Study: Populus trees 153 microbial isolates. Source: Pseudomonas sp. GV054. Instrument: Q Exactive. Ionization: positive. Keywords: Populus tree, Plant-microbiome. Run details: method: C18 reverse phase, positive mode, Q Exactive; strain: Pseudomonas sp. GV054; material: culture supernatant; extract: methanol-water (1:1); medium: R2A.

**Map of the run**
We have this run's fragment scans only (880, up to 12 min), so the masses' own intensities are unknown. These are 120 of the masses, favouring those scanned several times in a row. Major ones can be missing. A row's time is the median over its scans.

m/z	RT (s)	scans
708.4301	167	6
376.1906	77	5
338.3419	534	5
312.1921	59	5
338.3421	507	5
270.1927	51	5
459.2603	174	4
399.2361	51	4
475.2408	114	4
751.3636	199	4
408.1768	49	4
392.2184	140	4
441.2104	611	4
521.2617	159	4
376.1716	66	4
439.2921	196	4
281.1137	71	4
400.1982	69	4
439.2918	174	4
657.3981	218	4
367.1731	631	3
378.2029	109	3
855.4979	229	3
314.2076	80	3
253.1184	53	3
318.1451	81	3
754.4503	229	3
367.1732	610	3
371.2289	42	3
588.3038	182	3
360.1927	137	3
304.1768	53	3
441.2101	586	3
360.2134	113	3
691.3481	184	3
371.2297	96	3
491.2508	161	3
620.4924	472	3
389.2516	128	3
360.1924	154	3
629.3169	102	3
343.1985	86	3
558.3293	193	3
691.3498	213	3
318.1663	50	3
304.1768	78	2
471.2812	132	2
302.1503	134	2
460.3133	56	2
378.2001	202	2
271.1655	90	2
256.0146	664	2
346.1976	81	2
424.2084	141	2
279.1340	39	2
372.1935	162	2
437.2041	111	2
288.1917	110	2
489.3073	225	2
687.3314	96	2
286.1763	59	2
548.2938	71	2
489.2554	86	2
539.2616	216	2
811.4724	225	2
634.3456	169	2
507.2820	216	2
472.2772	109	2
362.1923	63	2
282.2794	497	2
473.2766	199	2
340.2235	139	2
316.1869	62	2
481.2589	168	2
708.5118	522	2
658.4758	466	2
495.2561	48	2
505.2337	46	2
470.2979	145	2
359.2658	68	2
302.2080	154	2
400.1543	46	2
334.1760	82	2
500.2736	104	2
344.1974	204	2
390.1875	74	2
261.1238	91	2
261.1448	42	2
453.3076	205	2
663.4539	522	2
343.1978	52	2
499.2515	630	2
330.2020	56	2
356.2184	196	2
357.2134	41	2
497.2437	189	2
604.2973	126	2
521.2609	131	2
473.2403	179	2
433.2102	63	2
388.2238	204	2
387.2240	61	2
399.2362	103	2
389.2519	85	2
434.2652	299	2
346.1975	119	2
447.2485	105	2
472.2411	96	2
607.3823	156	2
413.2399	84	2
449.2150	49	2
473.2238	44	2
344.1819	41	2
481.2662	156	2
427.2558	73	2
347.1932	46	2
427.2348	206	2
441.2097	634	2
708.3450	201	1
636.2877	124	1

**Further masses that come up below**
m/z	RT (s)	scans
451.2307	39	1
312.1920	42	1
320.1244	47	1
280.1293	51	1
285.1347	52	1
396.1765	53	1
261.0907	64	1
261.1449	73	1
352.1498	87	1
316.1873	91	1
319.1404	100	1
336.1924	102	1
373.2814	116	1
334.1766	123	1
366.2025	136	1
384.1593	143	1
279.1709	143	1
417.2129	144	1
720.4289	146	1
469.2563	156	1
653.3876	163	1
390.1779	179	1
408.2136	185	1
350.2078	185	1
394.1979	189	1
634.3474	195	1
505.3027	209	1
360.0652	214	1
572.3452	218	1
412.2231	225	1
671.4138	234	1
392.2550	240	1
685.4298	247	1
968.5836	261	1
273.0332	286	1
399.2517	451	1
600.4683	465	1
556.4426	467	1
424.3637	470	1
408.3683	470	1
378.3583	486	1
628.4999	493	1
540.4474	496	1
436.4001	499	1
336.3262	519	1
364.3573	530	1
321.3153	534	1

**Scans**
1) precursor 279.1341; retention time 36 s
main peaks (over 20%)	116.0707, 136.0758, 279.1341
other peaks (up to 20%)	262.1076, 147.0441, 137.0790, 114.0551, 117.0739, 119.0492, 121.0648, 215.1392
Fragment formulas: 262.1076 C14H16NO4+, 136.0758 C8H10NO+, 116.0707 C5H10NO2+. [M+H]+ of tyrosyl-proline (C14H18N2O4); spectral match. NC(Cc1ccc(O)cc1)C(=O)N1CCCC1C(=O)O A positional isomer or stereoisomer could give the same spectrum.

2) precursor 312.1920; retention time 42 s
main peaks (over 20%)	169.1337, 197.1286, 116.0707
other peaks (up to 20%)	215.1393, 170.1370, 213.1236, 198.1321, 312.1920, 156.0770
Assigned ions: 215.1393 C10H19N2O3+, 197.1286 C10H17N2O2+, 169.1337 C9H17N2O+, 116.0707 C5H10NO2+. Tentatively Pro-Val-Pro, CC(C)C(NC(=O)C1CCCN1)C(=O)N1CCCC1C(=O)O or a related isomer (C15H25N3O4, [M+H]+). (p = 0.52).
Ranked candidates for C15H25N3O4 [M+H]+:
- Pro-Val-Pro, CC(C)C(NC(=O)C1CCCN1)C(=O)N1CCCC1C(=O)O: 0.42
- Val-pro-pro, CC(C)C(N)C(=O)N1CCCC1C(=O)N1CCCC1C(=O)O: 0.11
- something else: 0.47

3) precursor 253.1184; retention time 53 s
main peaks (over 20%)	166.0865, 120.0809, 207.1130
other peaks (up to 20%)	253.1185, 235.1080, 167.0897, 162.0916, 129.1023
Neutral losses: H2O (water) to 235.1080, CH2O2 (formic acid (or H2O + CO)) to 207.1130, C3H5NO2 (a serine residue) to 166.0865. [M+H]+ of C12H16N2O4. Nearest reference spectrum Ser-phe, NC(CO)C(=O)NC(Cc1ccccc1)C(=O)O; the fit is partial, so an isomer is as likely.

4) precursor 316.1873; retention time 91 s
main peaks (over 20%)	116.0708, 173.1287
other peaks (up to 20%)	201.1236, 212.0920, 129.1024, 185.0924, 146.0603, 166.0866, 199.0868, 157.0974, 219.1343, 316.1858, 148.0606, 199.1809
Assigned product ions: 201.1236 C9H17N2O3+, 173.1287 C8H17N2O2+, 116.0708 C5H10NO2+. Tentatively Leu-Ser-Pro, CC(C)CC(N)C(=O)NC(CO)C(=O)N1CCCC1C(=O)O or a related isomer (C14H25N3O5, [M+H]+). (p = 0.51) Class: Carboxylic acids and derivatives.

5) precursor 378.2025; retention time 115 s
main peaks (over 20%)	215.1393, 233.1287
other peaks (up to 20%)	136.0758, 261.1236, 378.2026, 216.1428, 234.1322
Fragment formulas: 233.1287 C13H17N2O2+, 215.1393 C10H19N2O3+, 136.0758 C8H10NO+. Likely Tyr-Pro-Val, CC(C)C(NC(=O)C1CCCN1C(=O)C(N)Cc1ccc(O)cc1)C(=O)O or a close isomer (C19H27N3O5, [M+H]+). (p = 0.74) Class: Carboxylic acids and derivatives.

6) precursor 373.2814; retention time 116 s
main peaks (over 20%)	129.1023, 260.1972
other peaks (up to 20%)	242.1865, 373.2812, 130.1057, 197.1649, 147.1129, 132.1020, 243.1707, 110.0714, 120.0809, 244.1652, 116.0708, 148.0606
Assigned ions: 260.1972 C12H26N3O3+, 242.1865 C12H24N3O2+, 197.1649 C11H21N2O+, 147.1129 C6H15N2O2+. Tentatively Lys-Ile-Leu, CCC(C)C(NC(=O)C(N)CCCCN)C(=O)NC(CC(C)C)C(=O)O or a related isomer (C18H36N4O4, [M+H]+). (p = 0.52) Class: Polypeptides.

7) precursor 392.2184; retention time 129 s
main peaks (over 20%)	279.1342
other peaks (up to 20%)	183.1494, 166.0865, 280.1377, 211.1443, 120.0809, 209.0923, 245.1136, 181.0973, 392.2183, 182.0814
Fragment formulas: 279.1342 C14H19N2O4+, 211.1443 C11H19N2O2+, 183.1494 C10H19N2O+, 166.0865 C9H12NO2+. Tentatively Ile-Pro-Tyr, CCC(C)C(N)C(=O)N1CCCC1C(=O)NC(Cc1ccc(O)cc1)C(=O)O or a related isomer (C20H29N3O5, [M+H]+). (p = 0.52).
Ranked candidates for C20H29N3O5 [M+H]+:
- Ile-Pro-Tyr, CCC(C)C(N)C(=O)N1CCCC1C(=O)NC(Cc1ccc(O)cc1)C(=O)O: 0.16
- Leu-Pro-Tyr, CC(C)CC(N)C(=O)N1CCCC1C(=O)NC(Cc1ccc(O)cc1)C(=O)O: 0.11
- something else: 0.73

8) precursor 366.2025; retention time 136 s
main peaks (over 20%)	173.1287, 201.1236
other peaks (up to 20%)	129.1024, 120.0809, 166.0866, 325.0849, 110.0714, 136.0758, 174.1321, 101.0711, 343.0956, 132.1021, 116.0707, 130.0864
Fragment formulas: 201.1236 C9H17N2O3+, 173.1287 C8H17N2O2+, 166.0866 C9H12NO2+, 110.0714 C5H8N3+. Tentatively Thr-Val-Phe, CC(C)C(NC(=O)C(N)C(C)O)C(=O)NC(Cc1ccccc1)C(=O)O or a related isomer (C18H27N3O5, [M+H]+). (p = 0.52).
Ranked candidates for C18H27N3O5 [M+H]+:
- Thr-Val-Phe, CC(C)C(NC(=O)C(N)C(C)O)C(=O)NC(Cc1ccccc1)C(=O)O: 0.31
- something else: 0.69

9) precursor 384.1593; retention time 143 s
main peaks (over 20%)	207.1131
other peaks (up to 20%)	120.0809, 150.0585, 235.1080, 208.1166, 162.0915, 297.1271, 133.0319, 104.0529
Likely Ser-Phe-Met, CSCCC(NC(=O)C(Cc1ccccc1)NC(=O)C(N)CO)C(=O)O or a close isomer (C17H25N3O5S, [M+H]+). (p = 0.72)

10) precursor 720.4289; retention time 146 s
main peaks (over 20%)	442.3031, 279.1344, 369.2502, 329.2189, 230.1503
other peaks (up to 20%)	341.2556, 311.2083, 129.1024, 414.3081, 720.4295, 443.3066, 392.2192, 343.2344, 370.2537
Assigned product ions: 329.2189 C15H29N4O4+, 279.1344 C14H19N2O4+. Tentatively CCC(C)C(NC(=O)C(NC(=O)C(CCCCN)NC(=O)C(N)C(C)O)C(C)C)C(=O)N1CCCC1C(=O)NC(Cc1ccc(O)cc1)C(=O)O or a related isomer (C35H57N7O9, [M+H]+). (p = 0.50)

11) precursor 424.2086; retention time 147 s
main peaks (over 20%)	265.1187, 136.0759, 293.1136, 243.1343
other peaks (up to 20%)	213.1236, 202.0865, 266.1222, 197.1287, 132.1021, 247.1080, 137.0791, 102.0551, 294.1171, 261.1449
Assigned product ions: 265.1187 C13H17N2O4+, 136.0759 C8H10NO+. Tentatively Tyr-Leu-Glu, CC(C)CC(NC(=O)C(N)Cc1ccc(O)cc1)C(=O)NC(CCC(=O)O)C(=O)O or a related isomer (C20H29N3O7, [M+H]+). (p = 0.51)

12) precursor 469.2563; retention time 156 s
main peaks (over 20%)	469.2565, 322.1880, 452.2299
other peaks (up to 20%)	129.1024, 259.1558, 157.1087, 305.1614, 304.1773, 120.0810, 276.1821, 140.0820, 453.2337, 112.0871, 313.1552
Fragment formulas: 452.2299 C24H30N5O4+, 322.1880 C15H24N5O3+, 305.1614 C15H21N4O3+, 304.1773 C15H22N5O2+, 259.1558 C14H19N4O+, 157.1087 C6H13N4O+. Tentatively Arg-Phe-Phe, NC(N)=NCCCC(N)C(=O)NC(Cc1ccccc1)C(=O)NC(Cc1ccccc1)C(=O)O or a related isomer (C24H32N6O4, [M+H]+). (p = 0.52).
Ranked candidates for C24H32N6O4 [M+H]+:
- Arg-Phe-Phe, NC(N)=NCCCC(N)C(=O)NC(Cc1ccccc1)C(=O)NC(Cc1ccccc1)C(=O)O: 0.39
- Phe-Arg-Phe, NC(N)=NCCCC(NC(=O)C(N)Cc1ccccc1)C(=O)NC(Cc1ccccc1)C(=O)O: 0.05
- something else: 0.56

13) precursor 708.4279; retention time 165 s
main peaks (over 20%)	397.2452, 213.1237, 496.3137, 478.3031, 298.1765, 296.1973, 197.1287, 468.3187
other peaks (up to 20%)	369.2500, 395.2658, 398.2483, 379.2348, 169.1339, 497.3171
Assigned ions: 496.3137 C24H42N5O6+, 213.1237 C10H17N2O3+. Likely CC(C)C(NC(=O)C(NC(=O)C1CCCN1C(=O)C(N)C(C)O)C(C)C)C(=O)NC(C(=O)N1CCCC1C(=O)N1CCCC1C(=O)O)C(C)C or a close isomer (C34H57N7O9, [M+H]+). (p = 0.80)

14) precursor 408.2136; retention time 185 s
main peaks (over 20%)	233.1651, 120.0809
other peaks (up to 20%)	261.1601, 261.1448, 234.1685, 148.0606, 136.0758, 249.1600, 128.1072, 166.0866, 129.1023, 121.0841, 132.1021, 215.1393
Assigned product ions: 261.1601 C15H21N2O2+, 233.1651 C14H21N2O+. Tentatively Phe-Leu-Glu, CC(C)CC(NC(=O)C(N)Cc1ccccc1)C(=O)NC(CCC(=O)O)C(=O)O or a related isomer (C20H29N3O6, [M+H]+). (p = 0.53).
Ranked candidates for C20H29N3O6 [M+H]+:
- Phe-Leu-Glu, CC(C)CC(NC(=O)C(N)Cc1ccccc1)C(=O)NC(CCC(=O)O)C(=O)O: 0.15
- Phe-Ile-Glu, CCC(C)C(NC(=O)C(N)Cc1ccccc1)C(=O)NC(CCC(=O)O)C(=O)O: 0.11
- Ile-Phe-Glu, CCC(C)C(N)C(=O)NC(Cc1ccccc1)C(=O)NC(CCC(=O)O)C(=O)O: 0.03
- something else: 0.71

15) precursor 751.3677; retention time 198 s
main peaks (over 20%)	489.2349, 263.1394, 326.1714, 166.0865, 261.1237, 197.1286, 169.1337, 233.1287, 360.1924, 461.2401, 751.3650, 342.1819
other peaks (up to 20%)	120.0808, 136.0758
Fragment formulas: 489.2349 C24H33N4O7+, 326.1714 C15H24N3O5+, 263.1394 C14H19N2O3+. Likely CC(C)C(NC(=O)C1CCCN1C(=O)C(N)Cc1ccc(O)cc1)C(=O)NC(CCC(=O)O)C(=O)N1CCCC1C(=O)NC(Cc1ccccc1)C(=O)O or a close isomer (C38H50N6O10, [M+H]+). (p = 0.78)

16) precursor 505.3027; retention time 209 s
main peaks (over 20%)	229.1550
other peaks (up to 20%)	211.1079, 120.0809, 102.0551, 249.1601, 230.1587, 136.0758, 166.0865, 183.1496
Fragment formulas: 249.1601 C14H21N2O2+, 229.1550 C11H21N2O3+, 211.1079 C10H15N2O3+, 166.0865 C9H12NO2+, 136.0758 C8H10NO+, 102.0551 C4H8NO2+. Tentatively CCC(C)C(NC(=O)C1CCCN1C(=O)C(NC(=O)C(N)Cc1ccc(O)cc1)C(C)CC)C(=O)O or a related isomer (C26H40N4O6, [M+H]+). (p = 0.52)

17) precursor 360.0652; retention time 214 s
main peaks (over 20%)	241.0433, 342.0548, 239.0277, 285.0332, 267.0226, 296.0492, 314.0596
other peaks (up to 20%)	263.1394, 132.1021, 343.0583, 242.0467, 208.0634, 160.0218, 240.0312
Fragments: 342.0548 C16H12N3O4S+, 241.0433 C13H9N2OS+, 239.0277 C13H7N2OS+. [M+H]+ of C16H13N3O5S, probably Indolokine A8, O=C(O)CNC(=O)C1=NC(C(=O)O)=C(c2c[nH]c3ccccc23)SC1. (p = 0.73).
Ranked candidates for C16H13N3O5S [M+H]+:
- Indolokine A8, O=C(O)CNC(=O)C1=NC(C(=O)O)=C(c2c[nH]c3ccccc23)SC1: 0.73
- something else: 0.27

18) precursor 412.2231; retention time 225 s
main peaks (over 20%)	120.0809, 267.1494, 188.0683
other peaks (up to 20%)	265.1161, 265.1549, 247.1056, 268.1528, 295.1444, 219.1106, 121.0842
Fragments: 295.1444 C18H19N2O2+, 267.1494 C17H19N2O+, 265.1549 C14H21N2O3+. Likely Phe-Phe-Val, CC(C)C(NC(=O)C(Cc1ccccc1)NC(=O)C(N)Cc1ccccc1)C(=O)O or a close isomer (C23H29N3O4, [M+H]+). (p = 0.73)

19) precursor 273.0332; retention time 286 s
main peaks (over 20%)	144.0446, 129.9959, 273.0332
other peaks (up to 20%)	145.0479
Assigned ions: 144.0446 C9H6NO+, 129.9959 C4H4NO2S+. [M+H]+ of C13H8N2O3S, probably Indolokine A5, O=C(O)c1csc(C(=O)c2c[nH]c3ccccc23)n1. (p = 0.74). Class: Indoles and derivatives.
Ranked candidates for C13H8N2O3S [M+H]+:
- Indolokine A5, O=C(O)c1csc(C(=O)c2c[nH]c3ccccc23)n1: 0.74
- 1H-indole-3-carbonyl 1,3-thiazole-4-carboxylate, O=C(OC(=O)c1c[nH]c2ccccc12)c1cscn1: 0.03
- something else: 0.23

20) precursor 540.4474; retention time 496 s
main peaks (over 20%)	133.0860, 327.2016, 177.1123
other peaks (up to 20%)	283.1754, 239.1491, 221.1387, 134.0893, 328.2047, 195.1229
Fragments: 327.2016 C14H31O8+, 283.1754 C12H27O7+, 239.1491 C10H23O6+. Tentatively CCCCCCCCCCCCCCOCCOCCOCCOCCOCCOCCOCCO or a related isomer (C28H58O8, [M+NH4]+). (p = 0.51)

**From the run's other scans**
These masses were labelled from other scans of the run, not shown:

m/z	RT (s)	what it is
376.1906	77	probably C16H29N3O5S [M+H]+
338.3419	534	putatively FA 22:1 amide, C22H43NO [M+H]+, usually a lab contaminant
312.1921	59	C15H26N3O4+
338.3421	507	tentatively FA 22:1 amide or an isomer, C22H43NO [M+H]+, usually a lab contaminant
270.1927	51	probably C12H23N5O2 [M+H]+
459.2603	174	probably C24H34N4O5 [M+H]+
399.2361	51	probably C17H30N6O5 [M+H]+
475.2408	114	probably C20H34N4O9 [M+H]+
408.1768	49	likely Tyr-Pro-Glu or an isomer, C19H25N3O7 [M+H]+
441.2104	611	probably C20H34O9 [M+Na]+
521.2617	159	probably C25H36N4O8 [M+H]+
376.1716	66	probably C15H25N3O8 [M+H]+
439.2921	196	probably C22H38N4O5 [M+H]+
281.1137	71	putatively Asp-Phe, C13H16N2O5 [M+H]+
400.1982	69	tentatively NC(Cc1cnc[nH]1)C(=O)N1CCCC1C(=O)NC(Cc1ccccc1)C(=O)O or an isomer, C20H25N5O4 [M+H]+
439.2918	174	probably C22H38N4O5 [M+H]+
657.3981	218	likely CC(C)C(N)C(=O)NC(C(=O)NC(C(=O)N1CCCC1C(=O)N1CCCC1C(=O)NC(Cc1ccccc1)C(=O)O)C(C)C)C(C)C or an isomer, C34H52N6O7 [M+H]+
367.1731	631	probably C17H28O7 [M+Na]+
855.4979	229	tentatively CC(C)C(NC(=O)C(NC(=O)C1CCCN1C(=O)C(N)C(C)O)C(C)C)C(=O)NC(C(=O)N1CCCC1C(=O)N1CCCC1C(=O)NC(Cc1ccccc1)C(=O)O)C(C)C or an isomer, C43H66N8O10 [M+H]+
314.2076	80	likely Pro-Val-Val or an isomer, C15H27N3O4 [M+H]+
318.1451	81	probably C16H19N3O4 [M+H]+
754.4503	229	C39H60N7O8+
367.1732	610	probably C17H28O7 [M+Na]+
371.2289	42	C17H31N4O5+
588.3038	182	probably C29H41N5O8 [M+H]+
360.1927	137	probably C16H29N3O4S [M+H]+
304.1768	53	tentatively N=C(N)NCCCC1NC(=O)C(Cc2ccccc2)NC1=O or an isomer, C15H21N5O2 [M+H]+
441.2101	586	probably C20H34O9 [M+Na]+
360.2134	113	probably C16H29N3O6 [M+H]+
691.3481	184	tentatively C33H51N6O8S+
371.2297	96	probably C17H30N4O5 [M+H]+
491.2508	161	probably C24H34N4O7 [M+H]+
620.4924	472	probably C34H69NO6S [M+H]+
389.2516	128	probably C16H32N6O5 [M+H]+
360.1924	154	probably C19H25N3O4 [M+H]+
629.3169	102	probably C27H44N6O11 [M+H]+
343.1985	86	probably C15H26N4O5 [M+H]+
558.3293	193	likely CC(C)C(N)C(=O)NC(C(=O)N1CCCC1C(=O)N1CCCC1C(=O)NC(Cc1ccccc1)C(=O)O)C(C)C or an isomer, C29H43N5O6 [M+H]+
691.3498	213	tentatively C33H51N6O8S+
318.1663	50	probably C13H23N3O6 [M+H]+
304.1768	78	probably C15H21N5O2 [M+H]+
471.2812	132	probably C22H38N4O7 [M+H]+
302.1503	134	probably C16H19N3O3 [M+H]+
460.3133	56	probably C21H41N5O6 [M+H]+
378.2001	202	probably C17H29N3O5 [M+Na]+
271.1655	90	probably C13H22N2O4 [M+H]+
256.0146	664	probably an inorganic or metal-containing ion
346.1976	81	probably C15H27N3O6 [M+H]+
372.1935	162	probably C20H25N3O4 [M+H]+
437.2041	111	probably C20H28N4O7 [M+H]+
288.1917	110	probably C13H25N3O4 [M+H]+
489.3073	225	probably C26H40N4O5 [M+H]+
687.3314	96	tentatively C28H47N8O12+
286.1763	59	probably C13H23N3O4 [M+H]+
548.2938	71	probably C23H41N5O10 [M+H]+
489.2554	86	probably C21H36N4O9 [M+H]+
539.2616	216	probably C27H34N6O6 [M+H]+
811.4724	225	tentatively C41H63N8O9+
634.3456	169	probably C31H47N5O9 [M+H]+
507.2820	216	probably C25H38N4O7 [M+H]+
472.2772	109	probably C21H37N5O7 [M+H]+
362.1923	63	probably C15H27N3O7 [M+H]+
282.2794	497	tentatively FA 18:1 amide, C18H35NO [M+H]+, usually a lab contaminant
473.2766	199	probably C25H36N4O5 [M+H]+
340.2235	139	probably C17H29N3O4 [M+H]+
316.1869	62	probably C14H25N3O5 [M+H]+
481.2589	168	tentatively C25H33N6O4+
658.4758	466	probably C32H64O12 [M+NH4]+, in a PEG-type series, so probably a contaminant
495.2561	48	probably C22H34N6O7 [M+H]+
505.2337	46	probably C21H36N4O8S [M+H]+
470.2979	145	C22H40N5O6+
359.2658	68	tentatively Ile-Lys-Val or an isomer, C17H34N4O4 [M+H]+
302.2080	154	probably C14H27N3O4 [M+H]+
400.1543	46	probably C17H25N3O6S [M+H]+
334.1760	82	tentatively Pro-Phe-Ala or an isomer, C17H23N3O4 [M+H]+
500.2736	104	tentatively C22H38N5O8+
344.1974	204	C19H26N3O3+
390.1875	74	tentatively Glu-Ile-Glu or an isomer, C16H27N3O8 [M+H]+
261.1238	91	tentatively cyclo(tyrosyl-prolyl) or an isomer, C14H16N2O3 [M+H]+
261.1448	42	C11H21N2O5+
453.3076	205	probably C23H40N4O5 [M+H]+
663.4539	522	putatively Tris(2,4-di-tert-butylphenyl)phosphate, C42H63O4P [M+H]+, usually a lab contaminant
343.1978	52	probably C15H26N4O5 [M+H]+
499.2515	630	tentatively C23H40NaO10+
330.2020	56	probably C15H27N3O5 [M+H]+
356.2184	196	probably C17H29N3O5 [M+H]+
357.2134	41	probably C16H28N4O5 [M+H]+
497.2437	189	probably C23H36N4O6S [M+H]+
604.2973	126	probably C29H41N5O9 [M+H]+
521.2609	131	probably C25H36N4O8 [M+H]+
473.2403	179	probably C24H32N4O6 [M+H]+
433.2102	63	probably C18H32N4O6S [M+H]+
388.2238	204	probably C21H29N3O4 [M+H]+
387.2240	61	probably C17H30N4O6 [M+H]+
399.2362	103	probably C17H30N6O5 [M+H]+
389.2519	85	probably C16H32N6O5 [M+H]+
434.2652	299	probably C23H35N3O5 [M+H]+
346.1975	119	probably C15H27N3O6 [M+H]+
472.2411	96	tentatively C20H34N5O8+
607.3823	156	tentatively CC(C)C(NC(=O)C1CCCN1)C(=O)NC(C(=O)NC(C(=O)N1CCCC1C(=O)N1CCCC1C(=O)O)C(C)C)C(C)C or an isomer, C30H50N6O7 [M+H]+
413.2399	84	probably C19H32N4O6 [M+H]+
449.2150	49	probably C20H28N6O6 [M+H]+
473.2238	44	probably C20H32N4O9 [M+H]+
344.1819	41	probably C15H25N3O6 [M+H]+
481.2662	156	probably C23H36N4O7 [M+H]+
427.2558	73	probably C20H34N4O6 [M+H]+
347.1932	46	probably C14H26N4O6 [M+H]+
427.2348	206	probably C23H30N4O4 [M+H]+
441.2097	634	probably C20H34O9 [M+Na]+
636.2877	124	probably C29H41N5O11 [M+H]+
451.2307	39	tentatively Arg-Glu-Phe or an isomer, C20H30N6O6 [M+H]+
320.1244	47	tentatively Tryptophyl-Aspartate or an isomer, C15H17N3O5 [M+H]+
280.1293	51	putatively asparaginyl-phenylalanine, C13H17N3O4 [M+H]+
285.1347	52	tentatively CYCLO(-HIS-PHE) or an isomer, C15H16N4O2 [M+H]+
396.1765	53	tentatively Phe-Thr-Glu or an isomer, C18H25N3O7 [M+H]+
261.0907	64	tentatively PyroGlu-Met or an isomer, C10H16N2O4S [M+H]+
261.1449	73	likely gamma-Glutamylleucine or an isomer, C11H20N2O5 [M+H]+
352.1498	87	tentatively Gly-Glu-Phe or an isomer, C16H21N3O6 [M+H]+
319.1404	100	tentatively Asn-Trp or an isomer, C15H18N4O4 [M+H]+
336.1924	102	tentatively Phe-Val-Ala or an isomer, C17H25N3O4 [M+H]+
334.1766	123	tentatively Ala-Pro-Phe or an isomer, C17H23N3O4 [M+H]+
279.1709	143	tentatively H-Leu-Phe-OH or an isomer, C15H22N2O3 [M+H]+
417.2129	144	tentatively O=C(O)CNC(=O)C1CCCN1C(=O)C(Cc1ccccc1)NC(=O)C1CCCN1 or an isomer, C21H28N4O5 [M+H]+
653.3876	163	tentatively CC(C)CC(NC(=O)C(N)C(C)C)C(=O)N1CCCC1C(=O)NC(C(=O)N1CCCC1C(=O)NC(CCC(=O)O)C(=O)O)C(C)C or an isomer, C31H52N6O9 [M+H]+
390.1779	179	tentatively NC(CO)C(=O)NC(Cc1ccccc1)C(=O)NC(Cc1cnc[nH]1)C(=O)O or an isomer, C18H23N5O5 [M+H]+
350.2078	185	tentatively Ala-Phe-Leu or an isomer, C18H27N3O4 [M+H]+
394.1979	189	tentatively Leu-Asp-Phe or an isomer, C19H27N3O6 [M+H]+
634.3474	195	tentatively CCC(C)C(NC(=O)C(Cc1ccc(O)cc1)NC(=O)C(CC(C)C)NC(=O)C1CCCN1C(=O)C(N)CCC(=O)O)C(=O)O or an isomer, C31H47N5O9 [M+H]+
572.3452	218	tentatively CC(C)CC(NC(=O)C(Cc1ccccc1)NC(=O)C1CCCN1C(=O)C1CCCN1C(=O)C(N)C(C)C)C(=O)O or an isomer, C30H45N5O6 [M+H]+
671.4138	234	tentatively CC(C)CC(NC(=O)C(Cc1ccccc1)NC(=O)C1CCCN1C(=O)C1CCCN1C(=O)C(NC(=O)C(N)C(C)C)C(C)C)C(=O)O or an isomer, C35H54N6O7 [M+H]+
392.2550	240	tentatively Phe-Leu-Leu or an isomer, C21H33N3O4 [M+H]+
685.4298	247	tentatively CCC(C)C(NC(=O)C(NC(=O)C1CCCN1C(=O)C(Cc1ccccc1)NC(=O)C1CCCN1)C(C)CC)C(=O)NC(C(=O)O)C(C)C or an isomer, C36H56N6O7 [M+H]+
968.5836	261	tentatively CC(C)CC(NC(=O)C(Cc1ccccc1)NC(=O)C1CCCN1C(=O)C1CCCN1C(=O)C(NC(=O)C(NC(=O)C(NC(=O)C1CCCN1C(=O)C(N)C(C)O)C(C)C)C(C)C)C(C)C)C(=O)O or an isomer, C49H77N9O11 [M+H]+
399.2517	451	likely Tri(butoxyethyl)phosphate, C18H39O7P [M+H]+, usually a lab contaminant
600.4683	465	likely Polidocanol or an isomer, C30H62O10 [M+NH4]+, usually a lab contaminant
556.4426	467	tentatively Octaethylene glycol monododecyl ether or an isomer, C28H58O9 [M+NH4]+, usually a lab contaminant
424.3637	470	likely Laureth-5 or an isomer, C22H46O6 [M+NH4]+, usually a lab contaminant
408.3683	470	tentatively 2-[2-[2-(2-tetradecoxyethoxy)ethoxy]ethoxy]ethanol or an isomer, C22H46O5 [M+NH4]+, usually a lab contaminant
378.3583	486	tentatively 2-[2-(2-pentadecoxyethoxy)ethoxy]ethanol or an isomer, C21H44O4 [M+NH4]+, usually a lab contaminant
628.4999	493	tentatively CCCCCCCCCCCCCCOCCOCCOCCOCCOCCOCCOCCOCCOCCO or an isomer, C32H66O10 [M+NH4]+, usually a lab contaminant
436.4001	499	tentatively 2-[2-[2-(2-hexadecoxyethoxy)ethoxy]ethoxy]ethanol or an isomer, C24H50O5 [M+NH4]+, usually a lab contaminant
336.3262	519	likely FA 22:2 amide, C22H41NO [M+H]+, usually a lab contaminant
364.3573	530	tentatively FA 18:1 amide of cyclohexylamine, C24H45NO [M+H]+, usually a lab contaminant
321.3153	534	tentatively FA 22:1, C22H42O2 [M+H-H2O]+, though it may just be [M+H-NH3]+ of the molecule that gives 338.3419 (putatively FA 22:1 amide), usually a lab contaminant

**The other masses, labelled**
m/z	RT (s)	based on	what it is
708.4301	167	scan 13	likely CC(C)C(NC(=O)C(NC(=O)C1CCCN1C(=O)C(N)C(C)O)C(C)C)C(=O)NC(C(=O)N1CCCC1C(=O)N1CCCC1C(=O)O)C(C)C or an isomer, C34H57N7O9 [M+H]+
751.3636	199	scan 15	likely CC(C)C(NC(=O)C1CCCN1C(=O)C(N)Cc1ccc(O)cc1)C(=O)NC(CCC(=O)O)C(=O)N1CCCC1C(=O)NC(Cc1ccccc1)C(=O)O or an isomer, C38H50N6O10 [M+H]+
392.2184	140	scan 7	tentatively Ile-Pro-Tyr or an isomer, C20H29N3O5 [M+H]+
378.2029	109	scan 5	likely Tyr-Pro-Val or an isomer, C19H27N3O5 [M+H]+
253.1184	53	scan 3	tentatively Ser-phe or an isomer, C12H16N2O4 [M+H]+
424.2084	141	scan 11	tentatively Tyr-Leu-Glu or an isomer, C20H29N3O7 [M+H]+
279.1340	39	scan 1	putatively tyrosyl-proline, C14H18N2O4 [M+H]+
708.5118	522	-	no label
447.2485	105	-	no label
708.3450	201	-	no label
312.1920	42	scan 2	tentatively Pro-Val-Pro or an isomer, C15H25N3O4 [M+H]+
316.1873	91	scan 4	tentatively Leu-Ser-Pro or an isomer, C14H25N3O5 [M+H]+
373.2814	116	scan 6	tentatively Lys-Ile-Leu or an isomer, C18H36N4O4 [M+H]+
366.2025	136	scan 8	tentatively Thr-Val-Phe or an isomer, C18H27N3O5 [M+H]+
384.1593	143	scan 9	likely Ser-Phe-Met or an isomer, C17H25N3O5S [M+H]+
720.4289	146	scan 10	tentatively CCC(C)C(NC(=O)C(NC(=O)C(CCCCN)NC(=O)C(N)C(C)O)C(C)C)C(=O)N1CCCC1C(=O)NC(Cc1ccc(O)cc1)C(=O)O or an isomer, C35H57N7O9 [M+H]+
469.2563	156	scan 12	tentatively Arg-Phe-Phe or an isomer, C24H32N6O4 [M+H]+
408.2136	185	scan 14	tentatively Phe-Leu-Glu or an isomer, C20H29N3O6 [M+H]+
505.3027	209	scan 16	tentatively CCC(C)C(NC(=O)C1CCCN1C(=O)C(NC(=O)C(N)Cc1ccc(O)cc1)C(C)CC)C(=O)O or an isomer, C26H40N4O6 [M+H]+
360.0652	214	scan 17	likely Indolokine A8, C16H13N3O5S [M+H]+
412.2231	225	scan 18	likely Phe-Phe-Val or an isomer, C23H29N3O4 [M+H]+
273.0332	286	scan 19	likely Indolokine A5, C13H8N2O3S [M+H]+
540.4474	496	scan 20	tentatively CCCCCCCCCCCCCCOCCOCCOCCOCCOCCOCCOCCO or an isomer, C28H58O8 [M+NH4]+, usually a lab contaminant

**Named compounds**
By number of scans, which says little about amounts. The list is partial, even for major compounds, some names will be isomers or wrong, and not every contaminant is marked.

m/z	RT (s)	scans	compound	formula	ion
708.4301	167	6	likely CC(C)C(NC(=O)C(NC(=O)C1CCCN1C(=O)C(N)C(C)O)C(C)C)C(=O)NC(C(=O)N1CCCC1C(=O)N1CCCC1C(=O)O)C(C)C or an isomer	C34H57N7O9	[M+H]+
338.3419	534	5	putatively FA 22:1 amide, usually a lab contaminant	C22H43NO	[M+H]+
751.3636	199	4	likely CC(C)C(NC(=O)C1CCCN1C(=O)C(N)Cc1ccc(O)cc1)C(=O)NC(CCC(=O)O)C(=O)N1CCCC1C(=O)NC(Cc1ccccc1)C(=O)O or an isomer	C38H50N6O10	[M+H]+
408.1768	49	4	likely Tyr-Pro-Glu or an isomer	C19H25N3O7	[M+H]+
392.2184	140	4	tentatively Ile-Pro-Tyr or an isomer	C20H29N3O5	[M+H]+
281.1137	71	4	putatively Asp-Phe	C13H16N2O5	[M+H]+
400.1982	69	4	tentatively NC(Cc1cnc[nH]1)C(=O)N1CCCC1C(=O)NC(Cc1ccccc1)C(=O)O or an isomer	C20H25N5O4	[M+H]+
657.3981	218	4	likely CC(C)C(N)C(=O)NC(C(=O)NC(C(=O)N1CCCC1C(=O)N1CCCC1C(=O)NC(Cc1ccccc1)C(=O)O)C(C)C)C(C)C or an isomer	C34H52N6O7	[M+H]+
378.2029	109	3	likely Tyr-Pro-Val or an isomer	C19H27N3O5	[M+H]+
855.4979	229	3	tentatively CC(C)C(NC(=O)C(NC(=O)C1CCCN1C(=O)C(N)C(C)O)C(C)C)C(=O)NC(C(=O)N1CCCC1C(=O)N1CCCC1C(=O)NC(Cc1ccccc1)C(=O)O)C(C)C or an isomer	C43H66N8O10	[M+H]+
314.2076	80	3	likely Pro-Val-Val or an isomer	C15H27N3O4	[M+H]+
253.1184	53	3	tentatively Ser-phe or an isomer	C12H16N2O4	[M+H]+
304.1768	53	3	tentatively N=C(N)NCCCC1NC(=O)C(Cc2ccccc2)NC1=O or an isomer	C15H21N5O2	[M+H]+
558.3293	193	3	likely CC(C)C(N)C(=O)NC(C(=O)N1CCCC1C(=O)N1CCCC1C(=O)NC(Cc1ccccc1)C(=O)O)C(C)C or an isomer	C29H43N5O6	[M+H]+
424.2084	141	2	tentatively Tyr-Leu-Glu or an isomer	C20H29N3O7	[M+H]+
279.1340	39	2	putatively tyrosyl-proline	C14H18N2O4	[M+H]+
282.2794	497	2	tentatively FA 18:1 amide, usually a lab contaminant	C18H35NO	[M+H]+
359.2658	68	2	tentatively Ile-Lys-Val or an isomer	C17H34N4O4	[M+H]+
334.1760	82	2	tentatively Pro-Phe-Ala or an isomer	C17H23N3O4	[M+H]+
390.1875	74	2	tentatively Glu-Ile-Glu or an isomer	C16H27N3O8	[M+H]+
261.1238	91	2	tentatively cyclo(tyrosyl-prolyl) or an isomer	C14H16N2O3	[M+H]+
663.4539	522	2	putatively Tris(2,4-di-tert-butylphenyl)phosphate, usually a lab contaminant	C42H63O4P	[M+H]+
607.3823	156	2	tentatively CC(C)C(NC(=O)C1CCCN1)C(=O)NC(C(=O)NC(C(=O)N1CCCC1C(=O)N1CCCC1C(=O)O)C(C)C)C(C)C or an isomer	C30H50N6O7	[M+H]+
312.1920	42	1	tentatively Pro-Val-Pro or an isomer	C15H25N3O4	[M+H]+
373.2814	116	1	tentatively Lys-Ile-Leu or an isomer	C18H36N4O4	[M+H]+
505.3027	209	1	tentatively CCC(C)C(NC(=O)C1CCCN1C(=O)C(NC(=O)C(N)Cc1ccc(O)cc1)C(C)CC)C(=O)O or an isomer	C26H40N4O6	[M+H]+
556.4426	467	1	tentatively Octaethylene glycol monododecyl ether or an isomer, usually a lab contaminant	C28H58O9	[M+NH4]+
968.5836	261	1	tentatively CC(C)CC(NC(=O)C(Cc1ccccc1)NC(=O)C1CCCN1C(=O)C1CCCN1C(=O)C(NC(=O)C(NC(=O)C(NC(=O)C1CCCN1C(=O)C(N)C(C)O)C(C)C)C(C)C)C(C)C)C(=O)O or an isomer	C49H77N9O11	[M+H]+
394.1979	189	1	tentatively Leu-Asp-Phe or an isomer	C19H27N3O6	[M+H]+
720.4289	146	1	tentatively CCC(C)C(NC(=O)C(NC(=O)C(CCCCN)NC(=O)C(N)C(C)O)C(C)C)C(=O)N1CCCC1C(=O)NC(Cc1ccc(O)cc1)C(=O)O or an isomer	C35H57N7O9	[M+H]+
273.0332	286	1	likely Indolokine A5	C13H8N2O3S	[M+H]+
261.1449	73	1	likely gamma-Glutamylleucine or an isomer	C11H20N2O5	[M+H]+
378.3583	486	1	tentatively 2-[2-(2-pentadecoxyethoxy)ethoxy]ethanol or an isomer, usually a lab contaminant	C21H44O4	[M+NH4]+
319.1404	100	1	tentatively Asn-Trp or an isomer	C15H18N4O4	[M+H]+
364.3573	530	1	tentatively FA 18:1 amide of cyclohexylamine, usually a lab contaminant	C24H45NO	[M+H]+
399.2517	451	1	likely Tri(butoxyethyl)phosphate, usually a lab contaminant	C18H39O7P	[M+H]+
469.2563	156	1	tentatively Arg-Phe-Phe or an isomer	C24H32N6O4	[M+H]+
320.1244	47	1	tentatively Tryptophyl-Aspartate or an isomer	C15H17N3O5	[M+H]+
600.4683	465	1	likely Polidocanol or an isomer, usually a lab contaminant	C30H62O10	[M+NH4]+
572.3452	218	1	tentatively CC(C)CC(NC(=O)C(Cc1ccccc1)NC(=O)C1CCCN1C(=O)C1CCCN1C(=O)C(N)C(C)C)C(=O)O or an isomer	C30H45N5O6	[M+H]+
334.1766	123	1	tentatively Ala-Pro-Phe or an isomer	C17H23N3O4	[M+H]+
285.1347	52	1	tentatively CYCLO(-HIS-PHE) or an isomer	C15H16N4O2	[M+H]+
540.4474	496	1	tentatively CCCCCCCCCCCCCCOCCOCCOCCOCCOCCOCCOCCO or an isomer, usually a lab contaminant	C28H58O8	[M+NH4]+
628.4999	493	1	tentatively CCCCCCCCCCCCCCOCCOCCOCCOCCOCCOCCOCCOCCOCCO or an isomer, usually a lab contaminant	C32H66O10	[M+NH4]+
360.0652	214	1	likely Indolokine A8	C16H13N3O5S	[M+H]+
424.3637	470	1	likely Laureth-5 or an isomer, usually a lab contaminant	C22H46O6	[M+NH4]+
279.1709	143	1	tentatively H-Leu-Phe-OH or an isomer	C15H22N2O3	[M+H]+
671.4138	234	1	tentatively CC(C)CC(NC(=O)C(Cc1ccccc1)NC(=O)C1CCCN1C(=O)C1CCCN1C(=O)C(NC(=O)C(N)C(C)C)C(C)C)C(=O)O or an isomer	C35H54N6O7	[M+H]+
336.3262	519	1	likely FA 22:2 amide, usually a lab contaminant	C22H41NO	[M+H]+
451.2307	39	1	tentatively Arg-Glu-Phe or an isomer	C20H30N6O6	[M+H]+
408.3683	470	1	tentatively 2-[2-[2-(2-tetradecoxyethoxy)ethoxy]ethoxy]ethanol or an isomer, usually a lab contaminant	C22H46O5	[M+NH4]+
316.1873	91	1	tentatively Leu-Ser-Pro or an isomer	C14H25N3O5	[M+H]+
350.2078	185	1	tentatively Ala-Phe-Leu or an isomer	C18H27N3O4	[M+H]+
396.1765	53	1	tentatively Phe-Thr-Glu or an isomer	C18H25N3O7	[M+H]+
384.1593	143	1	likely Ser-Phe-Met or an isomer	C17H25N3O5S	[M+H]+
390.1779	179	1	tentatively NC(CO)C(=O)NC(Cc1ccccc1)C(=O)NC(Cc1cnc[nH]1)C(=O)O or an isomer	C18H23N5O5	[M+H]+
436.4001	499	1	tentatively 2-[2-[2-(2-hexadecoxyethoxy)ethoxy]ethoxy]ethanol or an isomer, usually a lab contaminant	C24H50O5	[M+NH4]+
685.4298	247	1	tentatively CCC(C)C(NC(=O)C(NC(=O)C1CCCN1C(=O)C(Cc1ccccc1)NC(=O)C1CCCN1)C(C)CC)C(=O)NC(C(=O)O)C(C)C or an isomer	C36H56N6O7	[M+H]+
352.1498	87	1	tentatively Gly-Glu-Phe or an isomer	C16H21N3O6	[M+H]+
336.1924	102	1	tentatively Phe-Val-Ala or an isomer	C17H25N3O4	[M+H]+
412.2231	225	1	likely Phe-Phe-Val or an isomer	C23H29N3O4	[M+H]+
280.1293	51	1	putatively asparaginyl-phenylalanine	C13H17N3O4	[M+H]+
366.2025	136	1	tentatively Thr-Val-Phe or an isomer	C18H27N3O5	[M+H]+
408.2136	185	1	tentatively Phe-Leu-Glu or an isomer	C20H29N3O6	[M+H]+
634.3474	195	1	tentatively CCC(C)C(NC(=O)C(Cc1ccc(O)cc1)NC(=O)C(CC(C)C)NC(=O)C1CCCN1C(=O)C(N)CCC(=O)O)C(=O)O or an isomer	C31H47N5O9	[M+H]+
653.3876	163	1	tentatively CC(C)CC(NC(=O)C(N)C(C)C)C(=O)N1CCCC1C(=O)NC(C(=O)N1CCCC1C(=O)NC(CCC(=O)O)C(=O)O)C(C)C or an isomer	C31H52N6O9	[M+H]+
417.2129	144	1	tentatively O=C(O)CNC(=O)C1CCCN1C(=O)C(Cc1ccccc1)NC(=O)C1CCCN1 or an isomer	C21H28N4O5	[M+H]+
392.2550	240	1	tentatively Phe-Leu-Leu or an isomer	C21H33N3O4	[M+H]+
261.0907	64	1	tentatively PyroGlu-Met or an isomer	C10H16N2O4S	[M+H]+